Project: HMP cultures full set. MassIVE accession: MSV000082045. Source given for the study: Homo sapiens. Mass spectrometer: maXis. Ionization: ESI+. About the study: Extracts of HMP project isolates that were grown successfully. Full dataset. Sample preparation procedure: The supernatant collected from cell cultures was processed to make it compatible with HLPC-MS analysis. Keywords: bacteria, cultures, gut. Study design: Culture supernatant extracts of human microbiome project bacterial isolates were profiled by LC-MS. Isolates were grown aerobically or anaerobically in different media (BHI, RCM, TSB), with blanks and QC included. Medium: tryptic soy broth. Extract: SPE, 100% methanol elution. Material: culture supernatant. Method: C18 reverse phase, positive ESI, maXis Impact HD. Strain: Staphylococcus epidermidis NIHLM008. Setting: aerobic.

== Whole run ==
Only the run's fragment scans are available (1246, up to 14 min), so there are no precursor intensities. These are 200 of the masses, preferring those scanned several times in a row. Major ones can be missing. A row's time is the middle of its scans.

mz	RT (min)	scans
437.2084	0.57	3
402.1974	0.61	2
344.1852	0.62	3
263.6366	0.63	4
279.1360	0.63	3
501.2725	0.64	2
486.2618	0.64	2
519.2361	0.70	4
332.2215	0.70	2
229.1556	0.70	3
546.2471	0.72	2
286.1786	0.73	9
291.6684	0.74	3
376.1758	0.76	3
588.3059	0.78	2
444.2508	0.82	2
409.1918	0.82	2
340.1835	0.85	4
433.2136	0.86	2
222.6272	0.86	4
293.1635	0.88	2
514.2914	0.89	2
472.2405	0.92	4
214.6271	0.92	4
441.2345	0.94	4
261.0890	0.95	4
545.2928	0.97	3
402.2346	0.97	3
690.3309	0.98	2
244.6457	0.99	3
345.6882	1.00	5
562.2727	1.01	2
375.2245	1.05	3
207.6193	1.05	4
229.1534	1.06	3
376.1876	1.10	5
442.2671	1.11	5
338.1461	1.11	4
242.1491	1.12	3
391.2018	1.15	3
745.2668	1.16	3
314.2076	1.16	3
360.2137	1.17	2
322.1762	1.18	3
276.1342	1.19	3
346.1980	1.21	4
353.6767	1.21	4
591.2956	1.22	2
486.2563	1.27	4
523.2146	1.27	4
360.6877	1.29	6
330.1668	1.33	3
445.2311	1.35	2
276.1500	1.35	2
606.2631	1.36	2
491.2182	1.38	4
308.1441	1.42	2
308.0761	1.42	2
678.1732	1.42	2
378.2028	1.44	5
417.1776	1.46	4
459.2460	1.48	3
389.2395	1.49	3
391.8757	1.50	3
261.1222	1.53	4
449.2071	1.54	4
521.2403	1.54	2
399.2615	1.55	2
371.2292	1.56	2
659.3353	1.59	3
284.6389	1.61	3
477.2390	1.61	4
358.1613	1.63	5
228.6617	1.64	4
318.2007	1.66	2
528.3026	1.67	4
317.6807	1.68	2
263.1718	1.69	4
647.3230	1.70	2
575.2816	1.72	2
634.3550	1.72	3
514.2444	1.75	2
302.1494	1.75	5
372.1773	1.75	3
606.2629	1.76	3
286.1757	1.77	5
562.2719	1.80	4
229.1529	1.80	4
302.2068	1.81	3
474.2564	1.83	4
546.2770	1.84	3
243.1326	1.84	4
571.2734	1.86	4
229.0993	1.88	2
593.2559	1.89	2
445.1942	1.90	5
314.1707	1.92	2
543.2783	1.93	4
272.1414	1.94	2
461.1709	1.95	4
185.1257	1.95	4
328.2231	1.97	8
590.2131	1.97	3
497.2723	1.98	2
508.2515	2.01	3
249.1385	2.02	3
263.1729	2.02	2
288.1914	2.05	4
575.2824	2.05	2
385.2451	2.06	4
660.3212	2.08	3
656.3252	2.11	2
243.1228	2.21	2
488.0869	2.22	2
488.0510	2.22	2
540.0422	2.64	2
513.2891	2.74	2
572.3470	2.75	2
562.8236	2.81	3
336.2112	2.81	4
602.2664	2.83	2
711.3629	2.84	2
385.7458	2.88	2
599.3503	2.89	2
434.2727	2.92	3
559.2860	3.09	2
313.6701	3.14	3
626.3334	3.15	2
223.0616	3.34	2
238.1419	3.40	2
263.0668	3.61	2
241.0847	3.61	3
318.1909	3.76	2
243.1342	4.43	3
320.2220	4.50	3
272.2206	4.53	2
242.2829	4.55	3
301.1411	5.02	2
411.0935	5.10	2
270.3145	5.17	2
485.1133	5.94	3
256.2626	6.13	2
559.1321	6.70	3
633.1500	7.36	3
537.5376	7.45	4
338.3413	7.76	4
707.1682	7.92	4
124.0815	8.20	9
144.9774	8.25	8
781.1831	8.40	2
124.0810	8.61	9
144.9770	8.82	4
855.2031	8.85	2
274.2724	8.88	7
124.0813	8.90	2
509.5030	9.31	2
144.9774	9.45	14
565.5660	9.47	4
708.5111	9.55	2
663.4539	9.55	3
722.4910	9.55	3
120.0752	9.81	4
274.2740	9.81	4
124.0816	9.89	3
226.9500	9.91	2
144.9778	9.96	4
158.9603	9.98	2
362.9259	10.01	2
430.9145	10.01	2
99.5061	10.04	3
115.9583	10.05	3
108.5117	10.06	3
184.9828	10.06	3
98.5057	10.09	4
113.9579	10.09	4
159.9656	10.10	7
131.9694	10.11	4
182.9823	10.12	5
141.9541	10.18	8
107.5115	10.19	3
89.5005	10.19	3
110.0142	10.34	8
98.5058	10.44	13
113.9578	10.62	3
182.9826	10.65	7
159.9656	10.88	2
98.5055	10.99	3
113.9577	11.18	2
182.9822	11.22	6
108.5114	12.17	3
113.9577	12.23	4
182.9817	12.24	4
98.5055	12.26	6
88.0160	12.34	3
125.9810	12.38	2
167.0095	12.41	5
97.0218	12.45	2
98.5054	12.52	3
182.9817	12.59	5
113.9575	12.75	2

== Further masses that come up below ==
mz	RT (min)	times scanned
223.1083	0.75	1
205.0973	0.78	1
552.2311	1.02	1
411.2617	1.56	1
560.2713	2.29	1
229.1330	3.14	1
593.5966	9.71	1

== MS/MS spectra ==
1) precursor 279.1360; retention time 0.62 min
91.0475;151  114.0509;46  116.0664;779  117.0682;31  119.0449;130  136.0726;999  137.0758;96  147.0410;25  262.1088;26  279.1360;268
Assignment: Putatively tyrosyl-proline (C14H18N2O4, [M+H]+): NC(Cc1ccc(O)cc1)C(=O)N1CCCC1C(=O)O.
Peaks: 119.0449 = C3H7N2O3+ (C11H12O lost); 279.1360 = C14H19N2O4+ precursor

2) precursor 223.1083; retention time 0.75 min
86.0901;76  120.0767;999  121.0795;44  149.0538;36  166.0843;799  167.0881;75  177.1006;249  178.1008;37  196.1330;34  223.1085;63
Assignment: [M+H]+, C11H14N2O3, c1ccccc1CC(NC(=O)CN)C(=O)O, Glycyl-L-phenylalanine [level 2] No standard was run, so an isomer is possible.
Peaks: 177.1006 = C10H13N2O+ (CH2O2 lost); 223.1085 = C11H15N2O3+ precursor

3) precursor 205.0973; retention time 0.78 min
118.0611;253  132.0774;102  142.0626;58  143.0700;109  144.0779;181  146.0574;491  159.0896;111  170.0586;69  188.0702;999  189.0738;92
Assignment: C11H12N2O2, seen as [M+H]+. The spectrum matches Tryptophan, c1cccc2c(CC(N)C(=O)O)c[nH]c12 (MSI level 2).
Peaks: 170.0586 = C11H8NO+ (H2O + NH3 lost); 188.0702 = C11H10NO2+ (NH3 lost)

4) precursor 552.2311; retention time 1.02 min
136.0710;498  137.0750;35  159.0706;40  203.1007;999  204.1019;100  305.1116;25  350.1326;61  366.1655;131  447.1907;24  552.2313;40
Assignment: [M+H]+ of C24H33N5O10; a weak lead is CC(NC(=O)C(N)CC(=O)O)C(=O)NC(Cc1ccc(O)cc1)C(=O)N1CCCC1C(=O)NC(CO)C(=O)O or something close to it.
Peaks: 136.0710 = C3H10N3O3+; 350.1326 = C16H20N3O6+; 366.1655 = C17H24N3O6+ (C7H10N2O4 lost); 552.2313 = C24H34N5O10+ precursor

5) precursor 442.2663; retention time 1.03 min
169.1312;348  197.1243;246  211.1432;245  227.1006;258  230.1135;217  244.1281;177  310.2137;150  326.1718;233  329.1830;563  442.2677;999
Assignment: Ion C20H36N5O6+, likely [M+H]+ of C20H35N5O6; structure open.
Peaks: 197.1243 = C5H17N4O4+; 211.1432 = C11H19N2O2+; 230.1135 = C9H16N3O4+; 244.1281 = C10H18N3O4+ (C10H18N2O2 lost); 442.2677 = C20H36N5O6+ precursor

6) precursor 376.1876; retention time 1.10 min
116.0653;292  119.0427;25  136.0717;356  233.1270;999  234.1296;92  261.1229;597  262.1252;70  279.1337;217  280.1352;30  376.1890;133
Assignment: Likely Pro-Tyr-Pro, O=C(NC(Cc1ccc(O)cc1)C(=O)N1CCCC1C(=O)O)C1CCCN1 or a close isomer (C19H25N3O5, [M+H]+).
Peaks: 136.0717 = C3H10N3O3+; 233.1270 = C13H17N2O2+ (C6H9NO3 lost); 261.1229 = C14H17N2O3+ (C5H9NO2 lost); 279.1337 = C14H19N2O4+ (C5H7NO lost); 376.1890 = C19H26N3O5+ precursor

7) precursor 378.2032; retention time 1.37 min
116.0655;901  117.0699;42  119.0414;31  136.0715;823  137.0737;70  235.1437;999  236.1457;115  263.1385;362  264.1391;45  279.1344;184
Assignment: Ion C19H28N3O5+, likely [M+H]+ of C19H27N3O5; structure open.
Peaks: 136.0715 = C3H10N3O3+; 235.1437 = C13H19N2O2+ (C6H9NO3 lost); 263.1385 = C14H19N2O3+ (C5H9NO2 lost); 279.1344 = C14H19N2O4+ (C5H9NO lost)
Chance of each structure for C19H27N3O5 [M+H]+: Tyr-Val-Pro, CC(C)C(NC(=O)C(N)Cc1ccc(O)cc1)C(=O)N1CCCC1C(=O)O 0.15; Val-Tyr-Pro, CC(C)C(N)C(=O)NC(Cc1ccc(O)cc1)C(=O)N1CCCC1C(=O)O 0.07; other 0.78

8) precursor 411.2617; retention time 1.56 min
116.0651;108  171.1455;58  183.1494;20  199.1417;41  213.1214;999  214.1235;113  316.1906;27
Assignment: Likely CC(C)C(N)C(=O)NC(C(=O)N1CCCC1C(=O)N1CCCC1C(=O)O)C(C)C or a close isomer (C20H34N4O5, [M+H]+).
Peaks: 213.1214 = C10H17N2O3+ (C10H18N2O2 lost)

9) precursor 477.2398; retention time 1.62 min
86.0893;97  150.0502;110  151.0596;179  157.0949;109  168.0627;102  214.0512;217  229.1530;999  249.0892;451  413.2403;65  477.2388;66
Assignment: Ion C20H37N4O7S+, likely [M+H]+ of C20H36N4O7S; structure open.
Peaks: 150.0502 = C3H8N3O4+; 151.0596 = C5H11O5+; 229.1530 = C11H21N2O3+; 477.2388 = C20H37N4O7S+ precursor
Chance of each structure for C20H36N4O7S [M+H]+: CCC(C)C(NC(=O)C1CCCN1C(=O)C(CCS(C)=O)NC(=O)C(N)C(C)O)C(=O)O (in silico) 0.08; CC(C)CC(NC(=O)C1CCCN1C(=O)C(CCS(C)=O)NC(=O)C(N)C(C)O)C(=O)O (in silico) 0.03; other 0.89

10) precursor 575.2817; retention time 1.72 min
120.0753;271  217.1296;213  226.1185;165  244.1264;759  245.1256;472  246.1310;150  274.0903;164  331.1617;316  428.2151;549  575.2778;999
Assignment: Likely NC(=O)CCC(NC(=O)C1CCCN1C(=O)C1CCCN1C(=O)C(N)Cc1ccccc1)C(=O)NC(CO)C(=O)O or a close isomer (C27H38N6O8, [M+H]+).
Peaks: 217.1296 = C8H17N4O3+; 226.1185 = C10H16N3O3+; 244.1264 = C8H16N6O3+•; 274.0903 = C11H16NO7+; 575.2778 = C27H39N6O8+ precursor

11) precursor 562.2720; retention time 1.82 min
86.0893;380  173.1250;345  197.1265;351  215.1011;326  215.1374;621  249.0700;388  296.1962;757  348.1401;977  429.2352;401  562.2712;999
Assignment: Ion C23H40N5O11+, likely [M+H]+ of C23H39N5O11; structure open. Likely class: Carboxylic acids and derivatives.
Peaks: 215.1011 = C9H15N2O4+; 215.1374 = C10H19N2O3+; 296.1962 = C15H26N3O3+; 348.1401 = C13H22N3O8+; 429.2352 = C19H33N4O7+ (C4H7NO4 lost); 562.2712 = C23H40N5O11+ precursor

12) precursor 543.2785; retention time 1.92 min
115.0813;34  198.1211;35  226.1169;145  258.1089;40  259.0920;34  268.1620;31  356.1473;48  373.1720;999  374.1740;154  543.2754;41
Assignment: Ion C23H39N6O9+, likely [M+H]+ of C23H38N6O9; structure open.
Peaks: 226.1169 = C10H16N3O3+; 356.1473 = C20H22NO5+; 543.2754 = C23H39N6O9+ precursor
Chance of each structure for C23H38N6O9 [M+H]+: CCC(C)C(NC(=O)CN)C(=O)N1CCCC1C(=O)NC(CCC(N)=O)C(=O)NC(CCC(=O)O)C(=O)O (in silico) 0.12; CC(C)CC(NC(=O)CN)C(=O)N1CCCC1C(=O)NC(CCC(N)=O)C(=O)NC(CCC(=O)O)C(=O)O (in silico) 0.09; other 0.79

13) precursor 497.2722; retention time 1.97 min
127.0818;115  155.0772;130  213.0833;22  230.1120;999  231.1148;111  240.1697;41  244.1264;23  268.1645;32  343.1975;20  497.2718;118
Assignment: [M+H]+ of C22H36N6O7; a weak lead is CCC(C)C(NC(=O)C1CCCN1C(=O)CN)C(=O)N1CCCC1C(=O)NC(CC(N)=O)C(=O)O or something close to it.
Peaks: 230.1120 = C9H16N3O4+; 240.1697 = C12H22N3O2+; 497.2718 = C22H37N6O7+ precursor

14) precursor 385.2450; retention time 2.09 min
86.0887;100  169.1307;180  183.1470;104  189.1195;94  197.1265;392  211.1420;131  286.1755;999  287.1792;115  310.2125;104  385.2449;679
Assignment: Ion C18H33N4O5+, likely [M+H]+ of C18H32N4O5; structure open. Likely class: Polypeptides.
Peaks: 197.1265 = C10H17N2O2+ (C8H16N2O3 lost); 211.1420 = C11H19N2O2+ (C7H14N2O3 lost); 286.1755 = C13H24N3O4+ (C5H9NO lost); 310.2125 = C16H28N3O3+ (C2H5NO2 lost); 385.2449 = C18H33N4O5+ precursor
Chance of each structure for C18H32N4O5 [M+H]+: CC(C)CC(NC(=O)C1CCCN1C(=O)C(N)C(C)C)C(=O)NCC(=O)O (in silico) 0.07; CCC(C)C(NC(=O)C1CCCN1C(=O)C(N)C(C)C)C(=O)NCC(=O)O (in silico) 0.04; other 0.89

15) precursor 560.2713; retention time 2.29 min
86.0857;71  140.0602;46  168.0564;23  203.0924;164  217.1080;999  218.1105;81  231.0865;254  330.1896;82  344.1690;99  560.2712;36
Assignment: [M+H]+ of C27H37N5O8; a weak lead is CC(N)C(=O)N1CCCC1C(=O)NC(Cc1ccccc1)C(=O)N1CCCC1C(=O)NC(CCC(=O)O)C(=O)O or something close to it. A better scan would help confirm this.

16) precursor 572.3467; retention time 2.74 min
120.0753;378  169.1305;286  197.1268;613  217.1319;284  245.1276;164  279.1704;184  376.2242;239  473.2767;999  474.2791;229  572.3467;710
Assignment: [M+H]+ of C30H45N5O6; a weak lead is CC(C)CC(NC(=O)C(Cc1ccccc1)NC(=O)C1CCCN1C(=O)C1CCCN1C(=O)C(N)C(C)C)C(=O)O or something close to it. Likely class: Polypeptides.
Peaks: 120.0753 = C3H10N3O2+; 217.1319 = C13H17N2O+; 245.1276 = C14H17N2O2+; 279.1704 = C15H23N2O3+; 473.2767 = C25H37N4O5+ (C5H9NO lost); 572.3467 = C30H46N5O6+ precursor

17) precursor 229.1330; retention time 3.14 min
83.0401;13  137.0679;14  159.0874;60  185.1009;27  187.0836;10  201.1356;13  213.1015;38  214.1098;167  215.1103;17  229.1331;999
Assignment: [M+H]+ of C14H16N2O; best candidate, uncertain: Aureusimine B, CC(C)c1ncc(Cc2ccccc2)[nH]c1=O. A better scan would help confirm this.
Peaks: 213.1015 = C13H13N2O+ (CH4 lost); 214.1098 = C13H14N2O+•; 229.1331 = C14H17N2O+ precursor
Chance of each structure for C14H16N2O [M+H]+: Aureusimine B, CC(C)c1ncc(Cc2ccccc2)[nH]c1=O 0.67; other 0.33

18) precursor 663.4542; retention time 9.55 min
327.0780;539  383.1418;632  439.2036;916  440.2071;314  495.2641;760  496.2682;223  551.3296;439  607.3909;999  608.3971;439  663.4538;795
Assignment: C42H63O4P, seen as [M+H]+. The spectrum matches Tris(2,4-di-tert-butylphenyl)phosphate, CC(C)(C)c1ccc(OP(=O)(Oc2ccc(C(C)(C)C)cc2C(C)(C)C)Oc2ccc(C(C)(C)C)cc2C(C)(C)C)c(C(C)(C)C)c1 (MSI level 2). A positional isomer or stereoisomer could give the same spectrum.
Peaks: 383.1418 = C22H24O4P+; 439.2036 = C26H32O4P+; 495.2641 = C30H40O4P+ (C12H24 lost); 551.3296 = C34H48O4P+ (C8H16 lost); 607.3909 = C38H56O4P+ (C4H8 lost); 663.4538 = C42H64O4P+ precursor

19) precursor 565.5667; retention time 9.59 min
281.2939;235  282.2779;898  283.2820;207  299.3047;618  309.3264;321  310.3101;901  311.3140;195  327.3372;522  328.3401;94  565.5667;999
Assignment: Likely N-[2-(hexadecanoylamino)ethyl]octadecanamide, CCCCCCCCCCCCCCCCCC(=O)NCCNC(=O)CCCCCCCCCCCCCCC or a close isomer (C36H72N2O2, [M+H]+).
Peaks: 281.2939 = C18H37N2+; 282.2779 = C18H36NO+; 299.3047 = C18H39N2O+; 309.3264 = C20H41N2+; 310.3101 = C20H40NO+; 327.3372 = C20H43N2O+; 565.5667 = C36H73N2O2+ precursor

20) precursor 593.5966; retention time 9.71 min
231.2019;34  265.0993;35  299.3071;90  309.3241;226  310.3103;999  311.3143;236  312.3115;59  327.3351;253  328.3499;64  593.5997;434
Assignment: Likely CCCCCCCCCCCCCCCCCC(=O)NCCNC(=O)CCCCCCCCCCCCCCCCC or a close isomer (C38H76N2O2, [M+H]+).
Peaks: 299.3071 = C18H39N2O+; 309.3241 = C20H41N2+; 310.3103 = C20H40NO+; 327.3351 = C20H43N2O+; 593.5997 = C38H77N2O2+ precursor

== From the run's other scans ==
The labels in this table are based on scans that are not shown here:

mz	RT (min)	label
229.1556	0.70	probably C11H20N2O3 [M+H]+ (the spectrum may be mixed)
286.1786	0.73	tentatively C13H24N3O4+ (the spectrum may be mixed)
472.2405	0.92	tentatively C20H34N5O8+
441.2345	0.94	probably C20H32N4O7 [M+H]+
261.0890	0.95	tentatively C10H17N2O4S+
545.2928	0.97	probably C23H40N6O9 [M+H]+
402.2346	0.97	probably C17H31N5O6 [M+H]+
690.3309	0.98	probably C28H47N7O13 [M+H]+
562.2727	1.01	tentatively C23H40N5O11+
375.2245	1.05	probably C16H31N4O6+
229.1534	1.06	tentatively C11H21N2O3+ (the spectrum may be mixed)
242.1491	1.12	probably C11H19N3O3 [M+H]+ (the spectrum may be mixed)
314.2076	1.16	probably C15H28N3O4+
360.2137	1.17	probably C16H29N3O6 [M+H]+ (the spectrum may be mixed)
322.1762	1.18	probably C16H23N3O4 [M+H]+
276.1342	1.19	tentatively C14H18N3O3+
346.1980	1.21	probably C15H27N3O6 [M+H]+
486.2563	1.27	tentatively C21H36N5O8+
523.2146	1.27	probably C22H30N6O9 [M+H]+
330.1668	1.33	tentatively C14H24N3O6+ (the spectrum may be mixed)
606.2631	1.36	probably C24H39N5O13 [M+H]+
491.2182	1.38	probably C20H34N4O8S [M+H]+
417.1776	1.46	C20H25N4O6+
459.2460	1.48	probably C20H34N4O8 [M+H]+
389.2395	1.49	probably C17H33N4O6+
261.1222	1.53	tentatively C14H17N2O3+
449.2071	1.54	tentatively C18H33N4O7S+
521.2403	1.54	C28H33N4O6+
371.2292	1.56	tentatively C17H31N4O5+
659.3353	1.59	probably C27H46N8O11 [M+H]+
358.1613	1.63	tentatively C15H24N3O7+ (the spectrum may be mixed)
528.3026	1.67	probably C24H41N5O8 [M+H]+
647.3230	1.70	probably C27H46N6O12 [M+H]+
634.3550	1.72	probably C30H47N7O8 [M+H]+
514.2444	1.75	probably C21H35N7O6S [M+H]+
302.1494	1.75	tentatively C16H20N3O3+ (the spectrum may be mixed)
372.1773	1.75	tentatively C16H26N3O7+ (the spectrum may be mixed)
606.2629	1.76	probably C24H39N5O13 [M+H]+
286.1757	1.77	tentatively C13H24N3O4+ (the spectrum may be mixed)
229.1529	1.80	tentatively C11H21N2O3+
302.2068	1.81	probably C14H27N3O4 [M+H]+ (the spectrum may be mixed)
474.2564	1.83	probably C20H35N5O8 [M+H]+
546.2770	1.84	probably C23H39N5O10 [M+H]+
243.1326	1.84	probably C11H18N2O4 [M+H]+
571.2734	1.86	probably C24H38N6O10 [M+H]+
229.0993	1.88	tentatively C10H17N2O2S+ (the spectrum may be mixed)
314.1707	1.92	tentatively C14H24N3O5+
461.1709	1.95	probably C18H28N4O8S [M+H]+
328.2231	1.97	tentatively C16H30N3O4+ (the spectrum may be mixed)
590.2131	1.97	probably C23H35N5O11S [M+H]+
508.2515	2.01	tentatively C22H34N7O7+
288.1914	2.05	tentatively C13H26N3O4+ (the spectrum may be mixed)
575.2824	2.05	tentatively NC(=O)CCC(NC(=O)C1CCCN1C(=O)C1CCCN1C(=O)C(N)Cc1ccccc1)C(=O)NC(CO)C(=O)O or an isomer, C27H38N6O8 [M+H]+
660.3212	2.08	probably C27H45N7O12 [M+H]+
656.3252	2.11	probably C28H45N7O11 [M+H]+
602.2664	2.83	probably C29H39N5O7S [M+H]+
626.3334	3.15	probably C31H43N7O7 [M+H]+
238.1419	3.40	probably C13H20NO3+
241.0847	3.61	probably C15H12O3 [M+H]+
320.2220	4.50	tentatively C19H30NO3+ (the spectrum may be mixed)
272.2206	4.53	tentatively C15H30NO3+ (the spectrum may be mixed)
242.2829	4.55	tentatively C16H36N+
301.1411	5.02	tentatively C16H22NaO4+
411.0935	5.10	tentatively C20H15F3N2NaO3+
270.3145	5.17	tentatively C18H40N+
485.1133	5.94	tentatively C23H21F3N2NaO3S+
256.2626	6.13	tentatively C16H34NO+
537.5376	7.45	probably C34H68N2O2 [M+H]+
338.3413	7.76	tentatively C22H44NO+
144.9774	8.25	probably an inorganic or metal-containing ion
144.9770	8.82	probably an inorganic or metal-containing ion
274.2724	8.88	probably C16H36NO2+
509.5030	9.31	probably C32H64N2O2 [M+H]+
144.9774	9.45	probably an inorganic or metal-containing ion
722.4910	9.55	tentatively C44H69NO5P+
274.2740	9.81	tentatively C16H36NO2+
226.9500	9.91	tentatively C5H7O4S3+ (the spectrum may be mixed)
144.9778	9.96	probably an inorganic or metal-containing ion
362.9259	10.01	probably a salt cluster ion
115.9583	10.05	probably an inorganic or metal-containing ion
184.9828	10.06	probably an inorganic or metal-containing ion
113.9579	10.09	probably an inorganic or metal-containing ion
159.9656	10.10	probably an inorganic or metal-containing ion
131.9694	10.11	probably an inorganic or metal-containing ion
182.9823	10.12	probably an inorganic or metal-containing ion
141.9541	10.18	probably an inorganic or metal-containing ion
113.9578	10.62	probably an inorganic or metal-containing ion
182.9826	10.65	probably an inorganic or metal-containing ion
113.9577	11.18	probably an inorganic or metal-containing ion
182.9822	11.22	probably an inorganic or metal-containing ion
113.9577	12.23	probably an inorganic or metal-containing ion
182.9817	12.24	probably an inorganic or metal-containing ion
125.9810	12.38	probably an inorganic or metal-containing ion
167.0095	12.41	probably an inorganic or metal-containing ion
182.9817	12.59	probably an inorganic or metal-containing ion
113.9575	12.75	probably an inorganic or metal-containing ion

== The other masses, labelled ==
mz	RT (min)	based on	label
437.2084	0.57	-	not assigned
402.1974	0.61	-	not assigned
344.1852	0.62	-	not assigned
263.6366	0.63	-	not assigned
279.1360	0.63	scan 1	putatively tyrosyl-proline, C14H18N2O4 [M+H]+
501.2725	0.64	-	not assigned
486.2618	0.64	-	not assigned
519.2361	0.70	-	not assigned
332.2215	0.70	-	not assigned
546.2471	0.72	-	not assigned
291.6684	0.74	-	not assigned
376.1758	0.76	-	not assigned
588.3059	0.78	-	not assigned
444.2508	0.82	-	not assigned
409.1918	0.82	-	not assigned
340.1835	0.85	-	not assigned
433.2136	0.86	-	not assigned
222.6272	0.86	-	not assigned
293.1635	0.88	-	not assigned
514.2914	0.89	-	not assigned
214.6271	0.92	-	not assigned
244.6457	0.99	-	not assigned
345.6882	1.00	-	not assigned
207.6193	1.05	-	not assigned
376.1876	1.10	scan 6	likely Pro-Tyr-Pro or an isomer, C19H25N3O5 [M+H]+
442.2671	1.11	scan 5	probably C20H35N5O6 [M+H]+
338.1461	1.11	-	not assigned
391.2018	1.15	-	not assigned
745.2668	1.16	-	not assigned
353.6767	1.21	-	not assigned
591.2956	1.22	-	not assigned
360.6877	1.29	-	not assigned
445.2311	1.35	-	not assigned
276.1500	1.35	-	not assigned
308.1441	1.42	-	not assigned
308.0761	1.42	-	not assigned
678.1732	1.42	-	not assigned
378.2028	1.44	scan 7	probably C19H27N3O5 [M+H]+
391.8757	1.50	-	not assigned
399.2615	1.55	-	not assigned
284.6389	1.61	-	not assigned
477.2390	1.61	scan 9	probably C20H36N4O7S [M+H]+
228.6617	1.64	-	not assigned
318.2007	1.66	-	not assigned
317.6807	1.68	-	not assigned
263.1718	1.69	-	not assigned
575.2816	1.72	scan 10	likely NC(=O)CCC(NC(=O)C1CCCN1C(=O)C1CCCN1C(=O)C(N)Cc1ccccc1)C(=O)NC(CO)C(=O)O or an isomer, C27H38N6O8 [M+H]+
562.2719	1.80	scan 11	probably C23H39N5O11 [M+H]+
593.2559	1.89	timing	probably [M+Na]+ of the molecule that gives 571.2734 (C24H38N6O10)
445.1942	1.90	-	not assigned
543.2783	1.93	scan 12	probably C23H38N6O9 [M+H]+
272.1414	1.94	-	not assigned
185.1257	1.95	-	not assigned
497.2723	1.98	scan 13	tentatively CCC(C)C(NC(=O)C1CCCN1C(=O)CN)C(=O)N1CCCC1C(=O)NC(CC(N)=O)C(=O)O or an isomer, C22H36N6O7 [M+H]+
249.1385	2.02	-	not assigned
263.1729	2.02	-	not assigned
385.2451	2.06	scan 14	probably C18H32N4O5 [M+H]+
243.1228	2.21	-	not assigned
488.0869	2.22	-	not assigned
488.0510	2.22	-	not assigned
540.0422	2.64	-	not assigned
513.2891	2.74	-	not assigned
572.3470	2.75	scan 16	tentatively CC(C)CC(NC(=O)C(Cc1ccccc1)NC(=O)C1CCCN1C(=O)C1CCCN1C(=O)C(N)C(C)C)C(=O)O or an isomer, C30H45N5O6 [M+H]+
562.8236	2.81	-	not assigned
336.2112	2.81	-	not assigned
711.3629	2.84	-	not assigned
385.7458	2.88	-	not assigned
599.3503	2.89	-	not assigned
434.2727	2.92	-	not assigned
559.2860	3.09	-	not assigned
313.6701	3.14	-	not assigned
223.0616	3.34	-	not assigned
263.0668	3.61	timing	probably [M+Na]+ of the molecule that gives 241.0847 (C15H12O3)
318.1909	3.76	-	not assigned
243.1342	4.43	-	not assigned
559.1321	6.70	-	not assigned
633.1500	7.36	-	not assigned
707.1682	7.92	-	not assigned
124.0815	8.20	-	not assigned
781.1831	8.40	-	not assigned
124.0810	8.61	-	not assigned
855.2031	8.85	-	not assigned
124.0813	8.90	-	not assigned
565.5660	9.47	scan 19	likely N-[2-(hexadecanoylamino)ethyl]octadecanamide or an isomer, C36H72N2O2 [M+H]+, usually a lab contaminant
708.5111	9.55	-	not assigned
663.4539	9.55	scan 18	putatively Tris(2,4-di-tert-butylphenyl)phosphate, C42H63O4P [M+H]+, usually a lab contaminant
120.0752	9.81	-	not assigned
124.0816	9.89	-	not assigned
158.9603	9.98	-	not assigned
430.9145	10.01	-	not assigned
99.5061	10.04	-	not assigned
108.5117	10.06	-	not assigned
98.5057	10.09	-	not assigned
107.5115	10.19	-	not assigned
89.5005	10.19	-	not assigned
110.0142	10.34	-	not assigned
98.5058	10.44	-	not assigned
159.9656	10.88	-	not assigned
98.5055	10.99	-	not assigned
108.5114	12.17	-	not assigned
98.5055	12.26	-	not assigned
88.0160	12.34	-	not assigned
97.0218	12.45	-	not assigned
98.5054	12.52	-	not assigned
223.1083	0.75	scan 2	putatively Glycyl-L-phenylalanine, C11H14N2O3 [M+H]+
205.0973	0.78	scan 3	putatively Tryptophan, C11H12N2O2 [M+H]+
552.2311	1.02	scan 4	tentatively CC(NC(=O)C(N)CC(=O)O)C(=O)NC(Cc1ccc(O)cc1)C(=O)N1CCCC1C(=O)NC(CO)C(=O)O or an isomer, C24H33N5O10 [M+H]+
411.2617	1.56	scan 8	likely CC(C)C(N)C(=O)NC(C(=O)N1CCCC1C(=O)N1CCCC1C(=O)O)C(C)C or an isomer, C20H34N4O5 [M+H]+
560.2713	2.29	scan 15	tentatively CC(N)C(=O)N1CCCC1C(=O)NC(Cc1ccccc1)C(=O)N1CCCC1C(=O)NC(CCC(=O)O)C(=O)O or an isomer, C27H37N5O8 [M+H]+
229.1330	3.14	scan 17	tentatively Aureusimine B, C14H16N2O [M+H]+
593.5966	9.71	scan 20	likely CCCCCCCCCCCCCCCCCC(=O)NCCNC(=O)CCCCCCCCCCCCCCCCC or an isomer, C38H76N2O2 [M+H]+, usually a lab contaminant

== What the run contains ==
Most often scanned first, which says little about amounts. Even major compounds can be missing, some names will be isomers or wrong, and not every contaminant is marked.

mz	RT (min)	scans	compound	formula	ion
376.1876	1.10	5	likely Pro-Tyr-Pro or an isomer	C19H25N3O5	[M+H]+
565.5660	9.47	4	likely N-[2-(hexadecanoylamino)ethyl]octadecanamide or an isomer, usually a lab contaminant	C36H72N2O2	[M+H]+
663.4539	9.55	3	putatively Tris(2,4-di-tert-butylphenyl)phosphate, usually a lab contaminant	C42H63O4P	[M+H]+
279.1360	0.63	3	putatively tyrosyl-proline	C14H18N2O4	[M+H]+
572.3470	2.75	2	tentatively CC(C)CC(NC(=O)C(Cc1ccccc1)NC(=O)C1CCCN1C(=O)C1CCCN1C(=O)C(N)C(C)C)C(=O)O or an isomer	C30H45N5O6	[M+H]+
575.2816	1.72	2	likely NC(=O)CCC(NC(=O)C1CCCN1C(=O)C1CCCN1C(=O)C(N)Cc1ccccc1)C(=O)NC(CO)C(=O)O or an isomer	C27H38N6O8	[M+H]+
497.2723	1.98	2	tentatively CCC(C)C(NC(=O)C1CCCN1C(=O)CN)C(=O)N1CCCC1C(=O)NC(CC(N)=O)C(=O)O or an isomer	C22H36N6O7	[M+H]+
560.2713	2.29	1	tentatively CC(N)C(=O)N1CCCC1C(=O)NC(Cc1ccccc1)C(=O)N1CCCC1C(=O)NC(CCC(=O)O)C(=O)O or an isomer	C27H37N5O8	[M+H]+
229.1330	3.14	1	tentatively Aureusimine B	C14H16N2O	[M+H]+
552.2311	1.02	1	tentatively CC(NC(=O)C(N)CC(=O)O)C(=O)NC(Cc1ccc(O)cc1)C(=O)N1CCCC1C(=O)NC(CO)C(=O)O or an isomer	C24H33N5O10	[M+H]+
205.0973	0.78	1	putatively Tryptophan	C11H12N2O2	[M+H]+
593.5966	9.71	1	likely CCCCCCCCCCCCCCCCCC(=O)NCCNC(=O)CCCCCCCCCCCCCCCCC or an isomer, usually a lab contaminant	C38H76N2O2	[M+H]+
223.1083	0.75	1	putatively Glycyl-L-phenylalanine	C11H14N2O3	[M+H]+
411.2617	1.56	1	likely CC(C)C(N)C(=O)NC(C(=O)N1CCCC1C(=O)N1CCCC1C(=O)O)C(C)C or an isomer	C20H34N4O5	[M+H]+